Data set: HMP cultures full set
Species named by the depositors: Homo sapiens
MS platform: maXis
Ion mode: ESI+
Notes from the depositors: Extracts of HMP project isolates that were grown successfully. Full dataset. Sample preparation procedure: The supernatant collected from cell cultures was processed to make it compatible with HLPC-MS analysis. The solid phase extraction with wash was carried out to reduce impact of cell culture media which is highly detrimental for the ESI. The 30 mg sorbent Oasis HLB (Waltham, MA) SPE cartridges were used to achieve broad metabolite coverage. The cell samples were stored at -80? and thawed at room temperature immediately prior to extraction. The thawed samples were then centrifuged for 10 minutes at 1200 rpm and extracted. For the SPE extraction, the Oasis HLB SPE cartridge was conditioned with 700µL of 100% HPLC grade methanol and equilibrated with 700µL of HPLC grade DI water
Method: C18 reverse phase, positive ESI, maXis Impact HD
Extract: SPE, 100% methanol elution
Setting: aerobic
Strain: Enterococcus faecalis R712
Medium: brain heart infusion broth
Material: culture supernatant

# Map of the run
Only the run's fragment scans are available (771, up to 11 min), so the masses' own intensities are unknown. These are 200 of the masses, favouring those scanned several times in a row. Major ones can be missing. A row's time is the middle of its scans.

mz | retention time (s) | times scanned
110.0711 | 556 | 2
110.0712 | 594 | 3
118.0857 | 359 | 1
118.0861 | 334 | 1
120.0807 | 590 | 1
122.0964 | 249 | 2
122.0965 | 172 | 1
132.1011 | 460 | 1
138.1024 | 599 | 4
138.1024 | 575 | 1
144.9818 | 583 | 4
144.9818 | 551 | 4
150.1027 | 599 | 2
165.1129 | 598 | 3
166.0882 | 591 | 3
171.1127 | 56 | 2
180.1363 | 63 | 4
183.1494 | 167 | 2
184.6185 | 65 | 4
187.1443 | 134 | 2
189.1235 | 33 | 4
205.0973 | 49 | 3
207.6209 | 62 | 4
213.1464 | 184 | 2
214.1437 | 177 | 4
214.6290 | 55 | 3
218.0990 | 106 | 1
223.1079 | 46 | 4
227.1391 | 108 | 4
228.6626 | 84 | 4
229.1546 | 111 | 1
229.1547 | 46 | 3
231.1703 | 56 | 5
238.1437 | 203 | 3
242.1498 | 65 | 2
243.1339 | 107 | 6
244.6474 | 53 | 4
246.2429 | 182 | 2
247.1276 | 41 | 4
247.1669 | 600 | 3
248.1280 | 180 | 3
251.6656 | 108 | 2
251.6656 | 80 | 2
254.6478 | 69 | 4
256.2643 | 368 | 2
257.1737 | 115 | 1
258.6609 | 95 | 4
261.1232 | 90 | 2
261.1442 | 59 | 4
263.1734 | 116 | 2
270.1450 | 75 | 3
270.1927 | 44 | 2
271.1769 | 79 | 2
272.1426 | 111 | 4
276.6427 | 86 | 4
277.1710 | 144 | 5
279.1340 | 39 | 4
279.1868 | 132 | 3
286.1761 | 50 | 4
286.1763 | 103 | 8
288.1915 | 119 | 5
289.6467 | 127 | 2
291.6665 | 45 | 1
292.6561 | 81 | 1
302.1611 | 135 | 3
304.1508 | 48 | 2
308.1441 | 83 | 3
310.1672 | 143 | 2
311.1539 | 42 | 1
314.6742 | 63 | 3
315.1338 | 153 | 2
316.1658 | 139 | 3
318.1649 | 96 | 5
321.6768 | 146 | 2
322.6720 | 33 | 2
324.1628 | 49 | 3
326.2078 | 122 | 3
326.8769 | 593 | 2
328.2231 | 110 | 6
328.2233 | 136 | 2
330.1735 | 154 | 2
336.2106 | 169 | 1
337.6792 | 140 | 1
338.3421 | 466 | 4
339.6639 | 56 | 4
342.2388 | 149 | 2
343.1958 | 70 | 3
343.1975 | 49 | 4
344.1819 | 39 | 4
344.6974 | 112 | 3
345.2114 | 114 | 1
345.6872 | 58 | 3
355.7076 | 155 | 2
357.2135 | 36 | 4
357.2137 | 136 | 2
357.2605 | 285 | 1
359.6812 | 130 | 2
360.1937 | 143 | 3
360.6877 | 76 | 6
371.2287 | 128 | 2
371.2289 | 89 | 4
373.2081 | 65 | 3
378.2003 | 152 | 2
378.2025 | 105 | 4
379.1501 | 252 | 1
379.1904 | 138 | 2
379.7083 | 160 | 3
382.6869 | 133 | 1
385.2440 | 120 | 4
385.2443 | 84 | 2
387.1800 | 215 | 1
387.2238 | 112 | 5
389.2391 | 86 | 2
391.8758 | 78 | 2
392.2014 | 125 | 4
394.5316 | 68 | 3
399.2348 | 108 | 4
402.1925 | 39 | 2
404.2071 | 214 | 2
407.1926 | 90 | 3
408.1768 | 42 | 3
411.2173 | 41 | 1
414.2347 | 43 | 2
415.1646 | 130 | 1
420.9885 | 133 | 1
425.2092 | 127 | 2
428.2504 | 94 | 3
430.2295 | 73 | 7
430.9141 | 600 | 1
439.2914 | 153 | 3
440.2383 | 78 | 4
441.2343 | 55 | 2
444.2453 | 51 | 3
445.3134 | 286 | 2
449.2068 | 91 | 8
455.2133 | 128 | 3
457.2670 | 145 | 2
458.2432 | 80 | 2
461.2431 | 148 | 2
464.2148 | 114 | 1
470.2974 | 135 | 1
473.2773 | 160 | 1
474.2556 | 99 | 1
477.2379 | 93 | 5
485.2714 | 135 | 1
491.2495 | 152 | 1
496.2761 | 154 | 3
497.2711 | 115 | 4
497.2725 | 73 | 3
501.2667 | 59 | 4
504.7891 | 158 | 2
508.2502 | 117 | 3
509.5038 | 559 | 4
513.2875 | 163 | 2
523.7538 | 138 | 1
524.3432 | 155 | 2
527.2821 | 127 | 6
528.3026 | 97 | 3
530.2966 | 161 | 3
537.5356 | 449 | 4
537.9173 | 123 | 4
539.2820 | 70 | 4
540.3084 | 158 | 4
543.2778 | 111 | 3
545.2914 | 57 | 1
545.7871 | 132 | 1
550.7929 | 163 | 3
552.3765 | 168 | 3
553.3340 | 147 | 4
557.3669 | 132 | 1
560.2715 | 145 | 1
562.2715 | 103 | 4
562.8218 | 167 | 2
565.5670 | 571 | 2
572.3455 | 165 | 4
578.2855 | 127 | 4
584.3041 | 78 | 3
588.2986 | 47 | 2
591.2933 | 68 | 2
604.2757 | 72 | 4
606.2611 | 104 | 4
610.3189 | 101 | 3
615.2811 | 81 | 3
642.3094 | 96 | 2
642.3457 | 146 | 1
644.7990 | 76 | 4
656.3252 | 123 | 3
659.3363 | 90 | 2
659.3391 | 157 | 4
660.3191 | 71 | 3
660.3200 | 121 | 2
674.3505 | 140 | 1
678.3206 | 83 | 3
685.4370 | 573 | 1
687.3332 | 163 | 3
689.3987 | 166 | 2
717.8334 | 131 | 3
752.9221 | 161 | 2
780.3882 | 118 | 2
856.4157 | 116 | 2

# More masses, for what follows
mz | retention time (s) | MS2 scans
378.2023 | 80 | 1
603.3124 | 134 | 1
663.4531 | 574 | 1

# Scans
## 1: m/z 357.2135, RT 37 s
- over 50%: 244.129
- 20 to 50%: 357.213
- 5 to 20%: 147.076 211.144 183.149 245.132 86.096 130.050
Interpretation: Tentatively Ile-Pro-Gln, CCC(C)C(N)C(=O)N1CCCC1C(=O)NC(CCC(N)=O)C(=O)O or a related isomer (C16H28N4O5, [M+H]+). (p = 0.52).
Chance of each structure for C16H28N4O5 [M+H]+:
26% Ile-Pro-Gln, CCC(C)C(N)C(=O)N1CCCC1C(=O)NC(CCC(N)=O)C(=O)O
15% Leu-Pro-Gln, CC(C)CC(N)C(=O)N1CCCC1C(=O)NC(CCC(N)=O)C(=O)O
59% other

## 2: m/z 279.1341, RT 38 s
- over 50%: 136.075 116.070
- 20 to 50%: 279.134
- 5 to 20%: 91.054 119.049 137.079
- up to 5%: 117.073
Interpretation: Diagnostic: 136.075 tyrosine immonium, 91.054 benzyl/tropylium. C14H18N2O4, seen as [M+H]+. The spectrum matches tyrosyl-proline, NC(Cc1ccc(O)cc1)C(=O)N1CCCC1C(=O)O (MSI level 2).

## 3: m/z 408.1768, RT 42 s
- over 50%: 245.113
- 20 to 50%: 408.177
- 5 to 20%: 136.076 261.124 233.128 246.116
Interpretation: [M+H]+ of C19H25N3O7; probably Tyr-Pro-Glu, NC(Cc1ccc(O)cc1)C(=O)N1CCCC1C(=O)NC(CCC(=O)O)C(=O)O or a near isomer. (p = 0.77)

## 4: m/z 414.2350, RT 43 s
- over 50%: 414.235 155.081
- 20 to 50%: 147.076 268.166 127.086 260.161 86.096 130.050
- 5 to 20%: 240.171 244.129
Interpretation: Tentatively CC(C)CC(NC(=O)CNC(=O)C1CCCN1)C(=O)NC(CCC(N)=O)C(=O)O or a related isomer (C18H31N5O6, [M+H]+). (p = 0.51). Class: Polypeptides.
Chance of each structure for C18H31N5O6 [M+H]+:
23% CC(C)CC(NC(=O)CNC(=O)C1CCCN1)C(=O)NC(CCC(N)=O)C(=O)O
4% CCC(C)C(NC(=O)CNC(=O)C1CCCN1)C(=O)NC(CCC(N)=O)C(=O)O (in silico)
73% other

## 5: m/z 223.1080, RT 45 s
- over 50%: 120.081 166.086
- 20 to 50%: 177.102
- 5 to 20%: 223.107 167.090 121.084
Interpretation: [M+H]+ of Glycyl-L-phenylalanine (C11H14N2O3); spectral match. NCC(=O)NC(Cc1ccccc1)C(=O)O Isomers are not excluded.

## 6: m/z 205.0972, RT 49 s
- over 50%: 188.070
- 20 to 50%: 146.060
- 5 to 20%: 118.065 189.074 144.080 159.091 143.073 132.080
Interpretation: Assigned product ions: 188.070 C11H10NO2+, 146.060 C9H8NO+, 118.065 C8H8N+. Neutral formula C11H12N2O2 ([M+H]+); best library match Tryptophan, SMILES NC(Cc1c[nH]c2ccccc12)C(=O)O. The isomer O=C(O)CNCc1c[nH]c2ccccc12 fits about as well.

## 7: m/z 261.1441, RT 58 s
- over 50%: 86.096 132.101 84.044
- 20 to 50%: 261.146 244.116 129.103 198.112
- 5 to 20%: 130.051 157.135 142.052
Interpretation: Tentative: gamma-Glutamylleucine (C11H20N2O5, [M+H]+), CC(C)CC(NC(=O)CCC(N)C(=O)O)C(=O)O, or a close isomer.

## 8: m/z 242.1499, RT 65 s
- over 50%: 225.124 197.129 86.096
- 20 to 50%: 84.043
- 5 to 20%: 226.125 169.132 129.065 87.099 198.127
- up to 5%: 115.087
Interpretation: Fragment formulas: 225.124 C11H17N2O3+, 197.129 C10H17N2O2+, 86.096 C5H12N+. Tentatively CC(C)CC1NC(=O)C(CCC(N)=O)NC1=O or a related isomer (C11H19N3O3, [M+H]+). (p = 0.61)

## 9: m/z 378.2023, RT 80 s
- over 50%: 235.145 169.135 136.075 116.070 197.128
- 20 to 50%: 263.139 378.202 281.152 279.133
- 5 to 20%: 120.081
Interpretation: Tentatively Tyr-Val-Pro, CC(C)C(NC(=O)C(N)Cc1ccc(O)cc1)C(=O)N1CCCC1C(=O)O or a related isomer (C19H27N3O5, [M+H]+). (p = 0.65)

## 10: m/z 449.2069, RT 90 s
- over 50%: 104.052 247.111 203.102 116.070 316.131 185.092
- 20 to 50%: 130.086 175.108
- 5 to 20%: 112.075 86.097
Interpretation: Fragments: 247.111 C10H19N2O3S+, 104.052 C4H10NS+. [M+H]+ of C18H32N4O7S; probably CSCCC(NC(=O)C(NC(=O)C(N)C(C)O)C(C)O)C(=O)N1CCCC1C(=O)O or a near isomer. (p = 0.77)

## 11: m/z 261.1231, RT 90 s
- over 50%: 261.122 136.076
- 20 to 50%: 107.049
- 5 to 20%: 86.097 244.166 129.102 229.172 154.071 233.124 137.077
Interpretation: Fragment formulas: 136.076 C8H10NO+, 107.049 C7H7O+, 86.097 C5H12N+. Tentatively cyclo(tyrosyl-prolyl), O=C1NC(Cc2ccc(O)cc2)C(=O)N2CCCC12 or a related isomer (C14H16N2O3, [M+H]+). (p = 0.57)

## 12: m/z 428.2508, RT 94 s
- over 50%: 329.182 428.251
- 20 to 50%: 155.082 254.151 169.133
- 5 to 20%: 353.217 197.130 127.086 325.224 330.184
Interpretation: Assigned ions: 353.217 C17H29N4O4+, 329.182 C14H25N4O5+, 169.133 C9H17N2O+, 155.082 C7H11N2O2+, 127.086 C6H11N2O+. [M+H]+ of C19H33N5O6; probably CC(C)C(N)C(=O)N1CCCC1C(=O)NCC(=O)NC(C(=O)NCC(=O)O)C(C)C or a near isomer. (p = 0.76)

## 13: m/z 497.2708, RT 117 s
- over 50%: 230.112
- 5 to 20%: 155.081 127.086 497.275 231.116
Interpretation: Peaks explained: 230.112 C9H16N3O4+, 155.081 C7H11N2O2+. Tentatively CCC(C)C(NC(=O)C1CCCN1C(=O)CN)C(=O)N1CCCC1C(=O)NC(CC(N)=O)C(=O)O or a related isomer (C22H36N6O7, [M+H]+). (p = 0.52) Class: Polypeptides.

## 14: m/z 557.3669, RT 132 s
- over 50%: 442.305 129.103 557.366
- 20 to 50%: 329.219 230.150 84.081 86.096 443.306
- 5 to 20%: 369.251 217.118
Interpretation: Tentatively CCC(C)C(NC(=O)C(NC(=O)C(CCCCN)NC(=O)C(N)C(C)O)C(C)C)C(=O)N1CCCC1C(=O)O or a related isomer (C26H48N6O7, [M+H]+). (p = 0.51).
Chance of each structure for C26H48N6O7 [M+H]+:
16% CCC(C)C(NC(=O)C(NC(=O)C(CCCCN)NC(=O)C(N)C(C)O)C(C)C)C(=O)N1CCCC1C(=O)O
84% other

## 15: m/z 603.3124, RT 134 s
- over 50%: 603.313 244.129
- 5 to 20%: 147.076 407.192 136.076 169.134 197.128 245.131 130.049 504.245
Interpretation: [M+H]+ of C29H42N6O8; probably CC(C)C(N)C(=O)N1CCCC1C(=O)NC(Cc1ccc(O)cc1)C(=O)N1CCCC1C(=O)NC(CCC(N)=O)C(=O)O or a near isomer. (p = 0.76) Class: Polypeptides.

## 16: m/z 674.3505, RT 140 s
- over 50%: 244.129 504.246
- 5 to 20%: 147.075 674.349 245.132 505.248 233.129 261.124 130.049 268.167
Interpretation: Tentatively CC(N)C(=O)NC(C(=O)N1CCCC1C(=O)NC(Cc1ccc(O)cc1)C(=O)N1CCCC1C(=O)NC(CCC(N)=O)C(=O)O)C(C)C or a related isomer (C32H47N7O9, [M+H]+). (p = 0.50)

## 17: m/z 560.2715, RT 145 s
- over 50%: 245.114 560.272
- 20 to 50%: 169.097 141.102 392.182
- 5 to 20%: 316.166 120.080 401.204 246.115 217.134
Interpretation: Fragments: 316.166 C17H22N3O3+, 245.114 C10H17N2O5+, 169.097 C8H13N2O2+, 141.102 C7H13N2O+. [M+H]+ of C27H37N5O8; probably CC(N)C(=O)N1CCCC1C(=O)NC(Cc1ccccc1)C(=O)N1CCCC1C(=O)NC(CCC(=O)O)C(=O)O or a near isomer. (p = 0.77)

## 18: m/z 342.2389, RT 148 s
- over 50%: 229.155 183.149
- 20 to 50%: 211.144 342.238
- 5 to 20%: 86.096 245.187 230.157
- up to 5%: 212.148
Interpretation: Assigned ions: 229.155 C11H21N2O3+, 183.149 C10H19N2O+. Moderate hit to diprotin A, CCC(C)C(N)C(=O)N1CCCC1C(=O)NC(C(=O)O)C(C)CC; C17H31N3O4 as [M+H]+. The formula is firmer than the structure.

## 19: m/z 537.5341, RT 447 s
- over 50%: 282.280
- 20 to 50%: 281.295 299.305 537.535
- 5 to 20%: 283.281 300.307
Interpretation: Fragment formulas: 299.305 C18H39N2O+, 282.280 C18H36NO+, 281.295 C18H37N2+. Tentatively N-[2-(hexadecanoylamino)ethyl]hexadecanamide, CCCCCCCCCCCCCCCC(=O)NCCNC(=O)CCCCCCCCCCCCCCC or a related isomer (C34H68N2O2, [M+H]+). (p = 0.68)

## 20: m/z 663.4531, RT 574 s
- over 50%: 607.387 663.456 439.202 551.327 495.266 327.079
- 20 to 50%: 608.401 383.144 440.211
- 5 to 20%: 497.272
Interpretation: [M+H]+ of C42H63O4P. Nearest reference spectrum Tris(2,4-di-tert-butylphenyl)phosphate, CC(C)(C)c1ccc(OP(=O)(Oc2ccc(C(C)(C)C)cc2C(C)(C)C)Oc2ccc(C(C)(C)C)cc2C(C)(C)C)c(C(C)(C)C)c1; the fit is partial, so an isomer is as likely.

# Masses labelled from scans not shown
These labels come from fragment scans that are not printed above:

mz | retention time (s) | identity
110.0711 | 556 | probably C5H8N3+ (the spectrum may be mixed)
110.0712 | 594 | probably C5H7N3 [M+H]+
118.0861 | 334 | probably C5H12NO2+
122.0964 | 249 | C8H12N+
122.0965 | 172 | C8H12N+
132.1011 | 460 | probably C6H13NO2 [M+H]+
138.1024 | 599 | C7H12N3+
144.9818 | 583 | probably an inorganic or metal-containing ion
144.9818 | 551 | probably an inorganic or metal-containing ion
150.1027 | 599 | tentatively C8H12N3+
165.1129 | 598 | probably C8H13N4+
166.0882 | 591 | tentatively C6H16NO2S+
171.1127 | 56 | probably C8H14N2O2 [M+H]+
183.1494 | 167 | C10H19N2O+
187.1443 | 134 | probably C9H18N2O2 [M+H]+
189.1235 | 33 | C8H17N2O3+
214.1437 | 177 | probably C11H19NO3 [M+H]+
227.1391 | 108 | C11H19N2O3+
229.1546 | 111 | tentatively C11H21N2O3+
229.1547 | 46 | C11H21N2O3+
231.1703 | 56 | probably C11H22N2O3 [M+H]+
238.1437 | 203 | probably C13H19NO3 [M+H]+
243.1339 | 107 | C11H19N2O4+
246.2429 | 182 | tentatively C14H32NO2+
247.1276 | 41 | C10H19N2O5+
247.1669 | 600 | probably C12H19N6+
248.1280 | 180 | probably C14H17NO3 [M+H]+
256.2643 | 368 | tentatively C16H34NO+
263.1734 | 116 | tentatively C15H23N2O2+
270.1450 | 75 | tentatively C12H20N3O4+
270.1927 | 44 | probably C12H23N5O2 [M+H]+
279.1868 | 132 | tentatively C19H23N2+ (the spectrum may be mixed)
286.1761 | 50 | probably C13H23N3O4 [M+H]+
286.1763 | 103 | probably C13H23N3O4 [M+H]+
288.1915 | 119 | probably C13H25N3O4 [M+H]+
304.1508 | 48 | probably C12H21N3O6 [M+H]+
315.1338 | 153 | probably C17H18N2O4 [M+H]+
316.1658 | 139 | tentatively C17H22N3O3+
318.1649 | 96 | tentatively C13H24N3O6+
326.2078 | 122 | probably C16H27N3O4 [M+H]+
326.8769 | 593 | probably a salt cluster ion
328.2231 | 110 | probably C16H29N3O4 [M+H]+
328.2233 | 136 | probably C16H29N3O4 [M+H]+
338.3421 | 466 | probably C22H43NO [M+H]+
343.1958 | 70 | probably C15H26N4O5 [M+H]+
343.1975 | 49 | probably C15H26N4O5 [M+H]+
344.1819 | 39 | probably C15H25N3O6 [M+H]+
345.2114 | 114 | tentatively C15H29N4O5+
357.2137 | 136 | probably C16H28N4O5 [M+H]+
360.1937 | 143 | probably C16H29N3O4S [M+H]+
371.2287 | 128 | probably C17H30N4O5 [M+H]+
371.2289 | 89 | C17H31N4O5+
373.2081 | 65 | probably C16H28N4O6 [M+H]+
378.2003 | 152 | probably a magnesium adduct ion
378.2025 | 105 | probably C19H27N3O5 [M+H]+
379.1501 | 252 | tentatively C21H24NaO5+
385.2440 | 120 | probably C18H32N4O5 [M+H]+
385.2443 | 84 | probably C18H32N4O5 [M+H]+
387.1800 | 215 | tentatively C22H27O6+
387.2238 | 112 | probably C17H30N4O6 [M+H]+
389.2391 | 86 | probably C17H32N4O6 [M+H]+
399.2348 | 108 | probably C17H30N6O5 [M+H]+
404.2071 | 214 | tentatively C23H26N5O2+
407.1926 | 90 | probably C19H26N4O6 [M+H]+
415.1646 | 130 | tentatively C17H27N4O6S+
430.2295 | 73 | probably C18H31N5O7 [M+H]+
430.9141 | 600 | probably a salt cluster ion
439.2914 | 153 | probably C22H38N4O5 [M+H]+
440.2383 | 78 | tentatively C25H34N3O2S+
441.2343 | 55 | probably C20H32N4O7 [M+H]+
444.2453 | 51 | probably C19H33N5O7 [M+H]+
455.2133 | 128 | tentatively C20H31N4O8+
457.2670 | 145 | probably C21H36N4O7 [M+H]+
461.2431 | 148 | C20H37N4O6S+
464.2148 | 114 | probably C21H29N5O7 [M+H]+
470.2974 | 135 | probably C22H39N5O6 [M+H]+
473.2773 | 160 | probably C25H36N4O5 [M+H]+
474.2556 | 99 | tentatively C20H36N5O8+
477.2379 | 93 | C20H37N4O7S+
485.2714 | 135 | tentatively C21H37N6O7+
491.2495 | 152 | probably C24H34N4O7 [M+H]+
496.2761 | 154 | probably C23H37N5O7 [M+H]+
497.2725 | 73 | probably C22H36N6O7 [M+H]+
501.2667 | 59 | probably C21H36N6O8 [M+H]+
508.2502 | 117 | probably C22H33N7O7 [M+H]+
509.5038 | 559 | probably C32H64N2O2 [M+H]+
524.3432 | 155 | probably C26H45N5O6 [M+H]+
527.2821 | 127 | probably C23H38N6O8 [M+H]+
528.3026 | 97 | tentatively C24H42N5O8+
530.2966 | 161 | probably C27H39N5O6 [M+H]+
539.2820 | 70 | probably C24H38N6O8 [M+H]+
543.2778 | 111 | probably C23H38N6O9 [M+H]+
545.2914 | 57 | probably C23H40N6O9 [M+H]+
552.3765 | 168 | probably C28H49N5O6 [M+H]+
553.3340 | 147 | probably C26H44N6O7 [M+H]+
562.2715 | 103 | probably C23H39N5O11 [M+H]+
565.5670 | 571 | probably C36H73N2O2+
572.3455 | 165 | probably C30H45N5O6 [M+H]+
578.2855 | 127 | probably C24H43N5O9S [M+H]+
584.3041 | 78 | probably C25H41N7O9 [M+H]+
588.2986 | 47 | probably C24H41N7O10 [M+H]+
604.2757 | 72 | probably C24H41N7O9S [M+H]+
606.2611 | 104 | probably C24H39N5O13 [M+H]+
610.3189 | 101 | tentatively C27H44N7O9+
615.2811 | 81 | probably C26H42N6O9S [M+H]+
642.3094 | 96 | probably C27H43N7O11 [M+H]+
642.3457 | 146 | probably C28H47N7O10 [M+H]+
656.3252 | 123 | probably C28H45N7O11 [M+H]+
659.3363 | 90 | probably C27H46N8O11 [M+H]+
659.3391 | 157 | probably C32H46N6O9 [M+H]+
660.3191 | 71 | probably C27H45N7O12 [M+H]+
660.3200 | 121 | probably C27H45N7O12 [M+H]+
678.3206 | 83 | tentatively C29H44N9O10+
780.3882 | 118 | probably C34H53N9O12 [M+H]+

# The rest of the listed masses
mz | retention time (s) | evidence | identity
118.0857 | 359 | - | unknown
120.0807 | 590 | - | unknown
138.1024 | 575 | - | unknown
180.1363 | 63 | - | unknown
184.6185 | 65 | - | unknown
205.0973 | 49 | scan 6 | putatively Tryptophan or an isomer, C11H12N2O2 [M+H]+
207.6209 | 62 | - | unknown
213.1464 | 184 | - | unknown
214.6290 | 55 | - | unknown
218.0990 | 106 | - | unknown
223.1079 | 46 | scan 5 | putatively Glycyl-L-phenylalanine, C11H14N2O3 [M+H]+
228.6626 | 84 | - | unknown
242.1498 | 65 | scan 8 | tentatively CC(C)CC1NC(=O)C(CCC(N)=O)NC1=O or an isomer, C11H19N3O3 [M+H]+
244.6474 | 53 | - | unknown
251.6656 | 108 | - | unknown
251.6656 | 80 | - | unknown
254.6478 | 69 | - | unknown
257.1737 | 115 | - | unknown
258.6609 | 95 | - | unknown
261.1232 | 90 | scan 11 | tentatively cyclo(tyrosyl-prolyl) or an isomer, C14H16N2O3 [M+H]+
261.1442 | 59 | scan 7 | tentatively gamma-Glutamylleucine or an isomer, C11H20N2O5 [M+H]+
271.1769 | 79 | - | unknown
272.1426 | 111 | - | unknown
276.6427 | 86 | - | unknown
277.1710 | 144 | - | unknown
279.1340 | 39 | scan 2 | putatively tyrosyl-proline, C14H18N2O4 [M+H]+
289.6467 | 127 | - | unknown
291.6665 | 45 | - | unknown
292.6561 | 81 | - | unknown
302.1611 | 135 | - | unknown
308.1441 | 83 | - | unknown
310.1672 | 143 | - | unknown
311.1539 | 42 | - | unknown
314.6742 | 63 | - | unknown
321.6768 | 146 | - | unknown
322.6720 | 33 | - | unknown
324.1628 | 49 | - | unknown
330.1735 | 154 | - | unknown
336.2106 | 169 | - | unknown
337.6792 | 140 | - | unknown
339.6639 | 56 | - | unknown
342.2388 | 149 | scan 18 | tentatively diprotin A or an isomer, C17H31N3O4 [M+H]+
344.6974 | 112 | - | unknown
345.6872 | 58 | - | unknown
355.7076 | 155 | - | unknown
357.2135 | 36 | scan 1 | tentatively Ile-Pro-Gln or an isomer, C16H28N4O5 [M+H]+
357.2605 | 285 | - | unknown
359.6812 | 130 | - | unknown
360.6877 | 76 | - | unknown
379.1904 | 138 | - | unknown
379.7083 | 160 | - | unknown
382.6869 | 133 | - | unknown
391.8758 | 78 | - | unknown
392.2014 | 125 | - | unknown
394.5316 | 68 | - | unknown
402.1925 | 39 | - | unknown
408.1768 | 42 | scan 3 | likely Tyr-Pro-Glu or an isomer, C19H25N3O7 [M+H]+
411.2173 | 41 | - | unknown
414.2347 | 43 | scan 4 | tentatively CC(C)CC(NC(=O)CNC(=O)C1CCCN1)C(=O)NC(CCC(N)=O)C(=O)O or an isomer, C18H31N5O6 [M+H]+
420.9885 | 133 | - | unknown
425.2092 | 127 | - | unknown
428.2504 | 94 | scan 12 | likely CC(C)C(N)C(=O)N1CCCC1C(=O)NCC(=O)NC(C(=O)NCC(=O)O)C(C)C or an isomer, C19H33N5O6 [M+H]+
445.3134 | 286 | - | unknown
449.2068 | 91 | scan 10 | likely CSCCC(NC(=O)C(NC(=O)C(N)C(C)O)C(C)O)C(=O)N1CCCC1C(=O)O or an isomer, C18H32N4O7S [M+H]+
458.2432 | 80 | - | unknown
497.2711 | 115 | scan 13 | tentatively CCC(C)C(NC(=O)C1CCCN1C(=O)CN)C(=O)N1CCCC1C(=O)NC(CC(N)=O)C(=O)O or an isomer, C22H36N6O7 [M+H]+
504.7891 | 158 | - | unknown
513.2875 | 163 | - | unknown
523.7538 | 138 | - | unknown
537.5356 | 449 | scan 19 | tentatively N-[2-(hexadecanoylamino)ethyl]hexadecanamide or an isomer, C34H68N2O2 [M+H]+, usually a lab contaminant
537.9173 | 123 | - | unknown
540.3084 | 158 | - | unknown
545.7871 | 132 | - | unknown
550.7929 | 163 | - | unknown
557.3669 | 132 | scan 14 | tentatively CCC(C)C(NC(=O)C(NC(=O)C(CCCCN)NC(=O)C(N)C(C)O)C(C)C)C(=O)N1CCCC1C(=O)O or an isomer, C26H48N6O7 [M+H]+
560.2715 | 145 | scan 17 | likely CC(N)C(=O)N1CCCC1C(=O)NC(Cc1ccccc1)C(=O)N1CCCC1C(=O)NC(CCC(=O)O)C(=O)O or an isomer, C27H37N5O8 [M+H]+
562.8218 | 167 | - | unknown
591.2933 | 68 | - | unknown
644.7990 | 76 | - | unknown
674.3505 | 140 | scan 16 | tentatively CC(N)C(=O)NC(C(=O)N1CCCC1C(=O)NC(Cc1ccc(O)cc1)C(=O)N1CCCC1C(=O)NC(CCC(N)=O)C(=O)O)C(C)C or an isomer, C32H47N7O9 [M+H]+
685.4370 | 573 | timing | probably [M+Na]+ of the molecule that gives 663.4531 (tentatively Tris(2,4-di-tert-butylphenyl)phosphate or an isomer), usually a lab contaminant
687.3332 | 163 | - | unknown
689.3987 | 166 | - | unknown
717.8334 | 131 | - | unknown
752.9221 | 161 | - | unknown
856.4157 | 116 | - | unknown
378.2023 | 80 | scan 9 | tentatively Tyr-Val-Pro or an isomer, C19H27N3O5 [M+H]+
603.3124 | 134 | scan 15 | likely CC(C)C(N)C(=O)N1CCCC1C(=O)NC(Cc1ccc(O)cc1)C(=O)N1CCCC1C(=O)NC(CCC(N)=O)C(=O)O or an isomer, C29H42N6O8 [M+H]+
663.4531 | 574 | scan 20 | tentatively Tris(2,4-di-tert-butylphenyl)phosphate or an isomer, C42H63O4P [M+H]+, usually a lab contaminant

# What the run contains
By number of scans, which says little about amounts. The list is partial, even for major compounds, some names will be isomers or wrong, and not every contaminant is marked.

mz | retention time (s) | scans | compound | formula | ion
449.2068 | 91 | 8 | likely CSCCC(NC(=O)C(NC(=O)C(N)C(C)O)C(C)O)C(=O)N1CCCC1C(=O)O or an isomer | C18H32N4O7S | [M+H]+
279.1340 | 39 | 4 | putatively tyrosyl-proline | C14H18N2O4 | [M+H]+
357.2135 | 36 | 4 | tentatively Ile-Pro-Gln or an isomer | C16H28N4O5 | [M+H]+
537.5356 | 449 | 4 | tentatively N-[2-(hexadecanoylamino)ethyl]hexadecanamide or an isomer, usually a lab contaminant | C34H68N2O2 | [M+H]+
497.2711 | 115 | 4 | tentatively CCC(C)C(NC(=O)C1CCCN1C(=O)CN)C(=O)N1CCCC1C(=O)NC(CC(N)=O)C(=O)O or an isomer | C22H36N6O7 | [M+H]+
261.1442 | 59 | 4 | tentatively gamma-Glutamylleucine or an isomer | C11H20N2O5 | [M+H]+
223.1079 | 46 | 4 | putatively Glycyl-L-phenylalanine | C11H14N2O3 | [M+H]+
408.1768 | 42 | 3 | likely Tyr-Pro-Glu or an isomer | C19H25N3O7 | [M+H]+
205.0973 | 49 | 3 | putatively Tryptophan or an isomer | C11H12N2O2 | [M+H]+
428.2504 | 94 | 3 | likely CC(C)C(N)C(=O)N1CCCC1C(=O)NCC(=O)NC(C(=O)NCC(=O)O)C(C)C or an isomer | C19H33N5O6 | [M+H]+
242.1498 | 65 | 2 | tentatively CC(C)CC1NC(=O)C(CCC(N)=O)NC1=O or an isomer | C11H19N3O3 | [M+H]+
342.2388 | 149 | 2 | tentatively diprotin A or an isomer | C17H31N3O4 | [M+H]+
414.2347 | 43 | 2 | tentatively CC(C)CC(NC(=O)CNC(=O)C1CCCN1)C(=O)NC(CCC(N)=O)C(=O)O or an isomer | C18H31N5O6 | [M+H]+
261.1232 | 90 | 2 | tentatively cyclo(tyrosyl-prolyl) or an isomer | C14H16N2O3 | [M+H]+
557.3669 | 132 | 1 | tentatively CCC(C)C(NC(=O)C(NC(=O)C(CCCCN)NC(=O)C(N)C(C)O)C(C)C)C(=O)N1CCCC1C(=O)O or an isomer | C26H48N6O7 | [M+H]+
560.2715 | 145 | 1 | likely CC(N)C(=O)N1CCCC1C(=O)NC(Cc1ccccc1)C(=O)N1CCCC1C(=O)NC(CCC(=O)O)C(=O)O or an isomer | C27H37N5O8 | [M+H]+
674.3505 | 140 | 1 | tentatively CC(N)C(=O)NC(C(=O)N1CCCC1C(=O)NC(Cc1ccc(O)cc1)C(=O)N1CCCC1C(=O)NC(CCC(N)=O)C(=O)O)C(C)C or an isomer | C32H47N7O9 | [M+H]+
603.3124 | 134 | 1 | likely CC(C)C(N)C(=O)N1CCCC1C(=O)NC(Cc1ccc(O)cc1)C(=O)N1CCCC1C(=O)NC(CCC(N)=O)C(=O)O or an isomer | C29H42N6O8 | [M+H]+
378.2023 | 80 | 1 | tentatively Tyr-Val-Pro or an isomer | C19H27N3O5 | [M+H]+
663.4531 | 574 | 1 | tentatively Tris(2,4-di-tert-butylphenyl)phosphate or an isomer, usually a lab contaminant | C42H63O4P | [M+H]+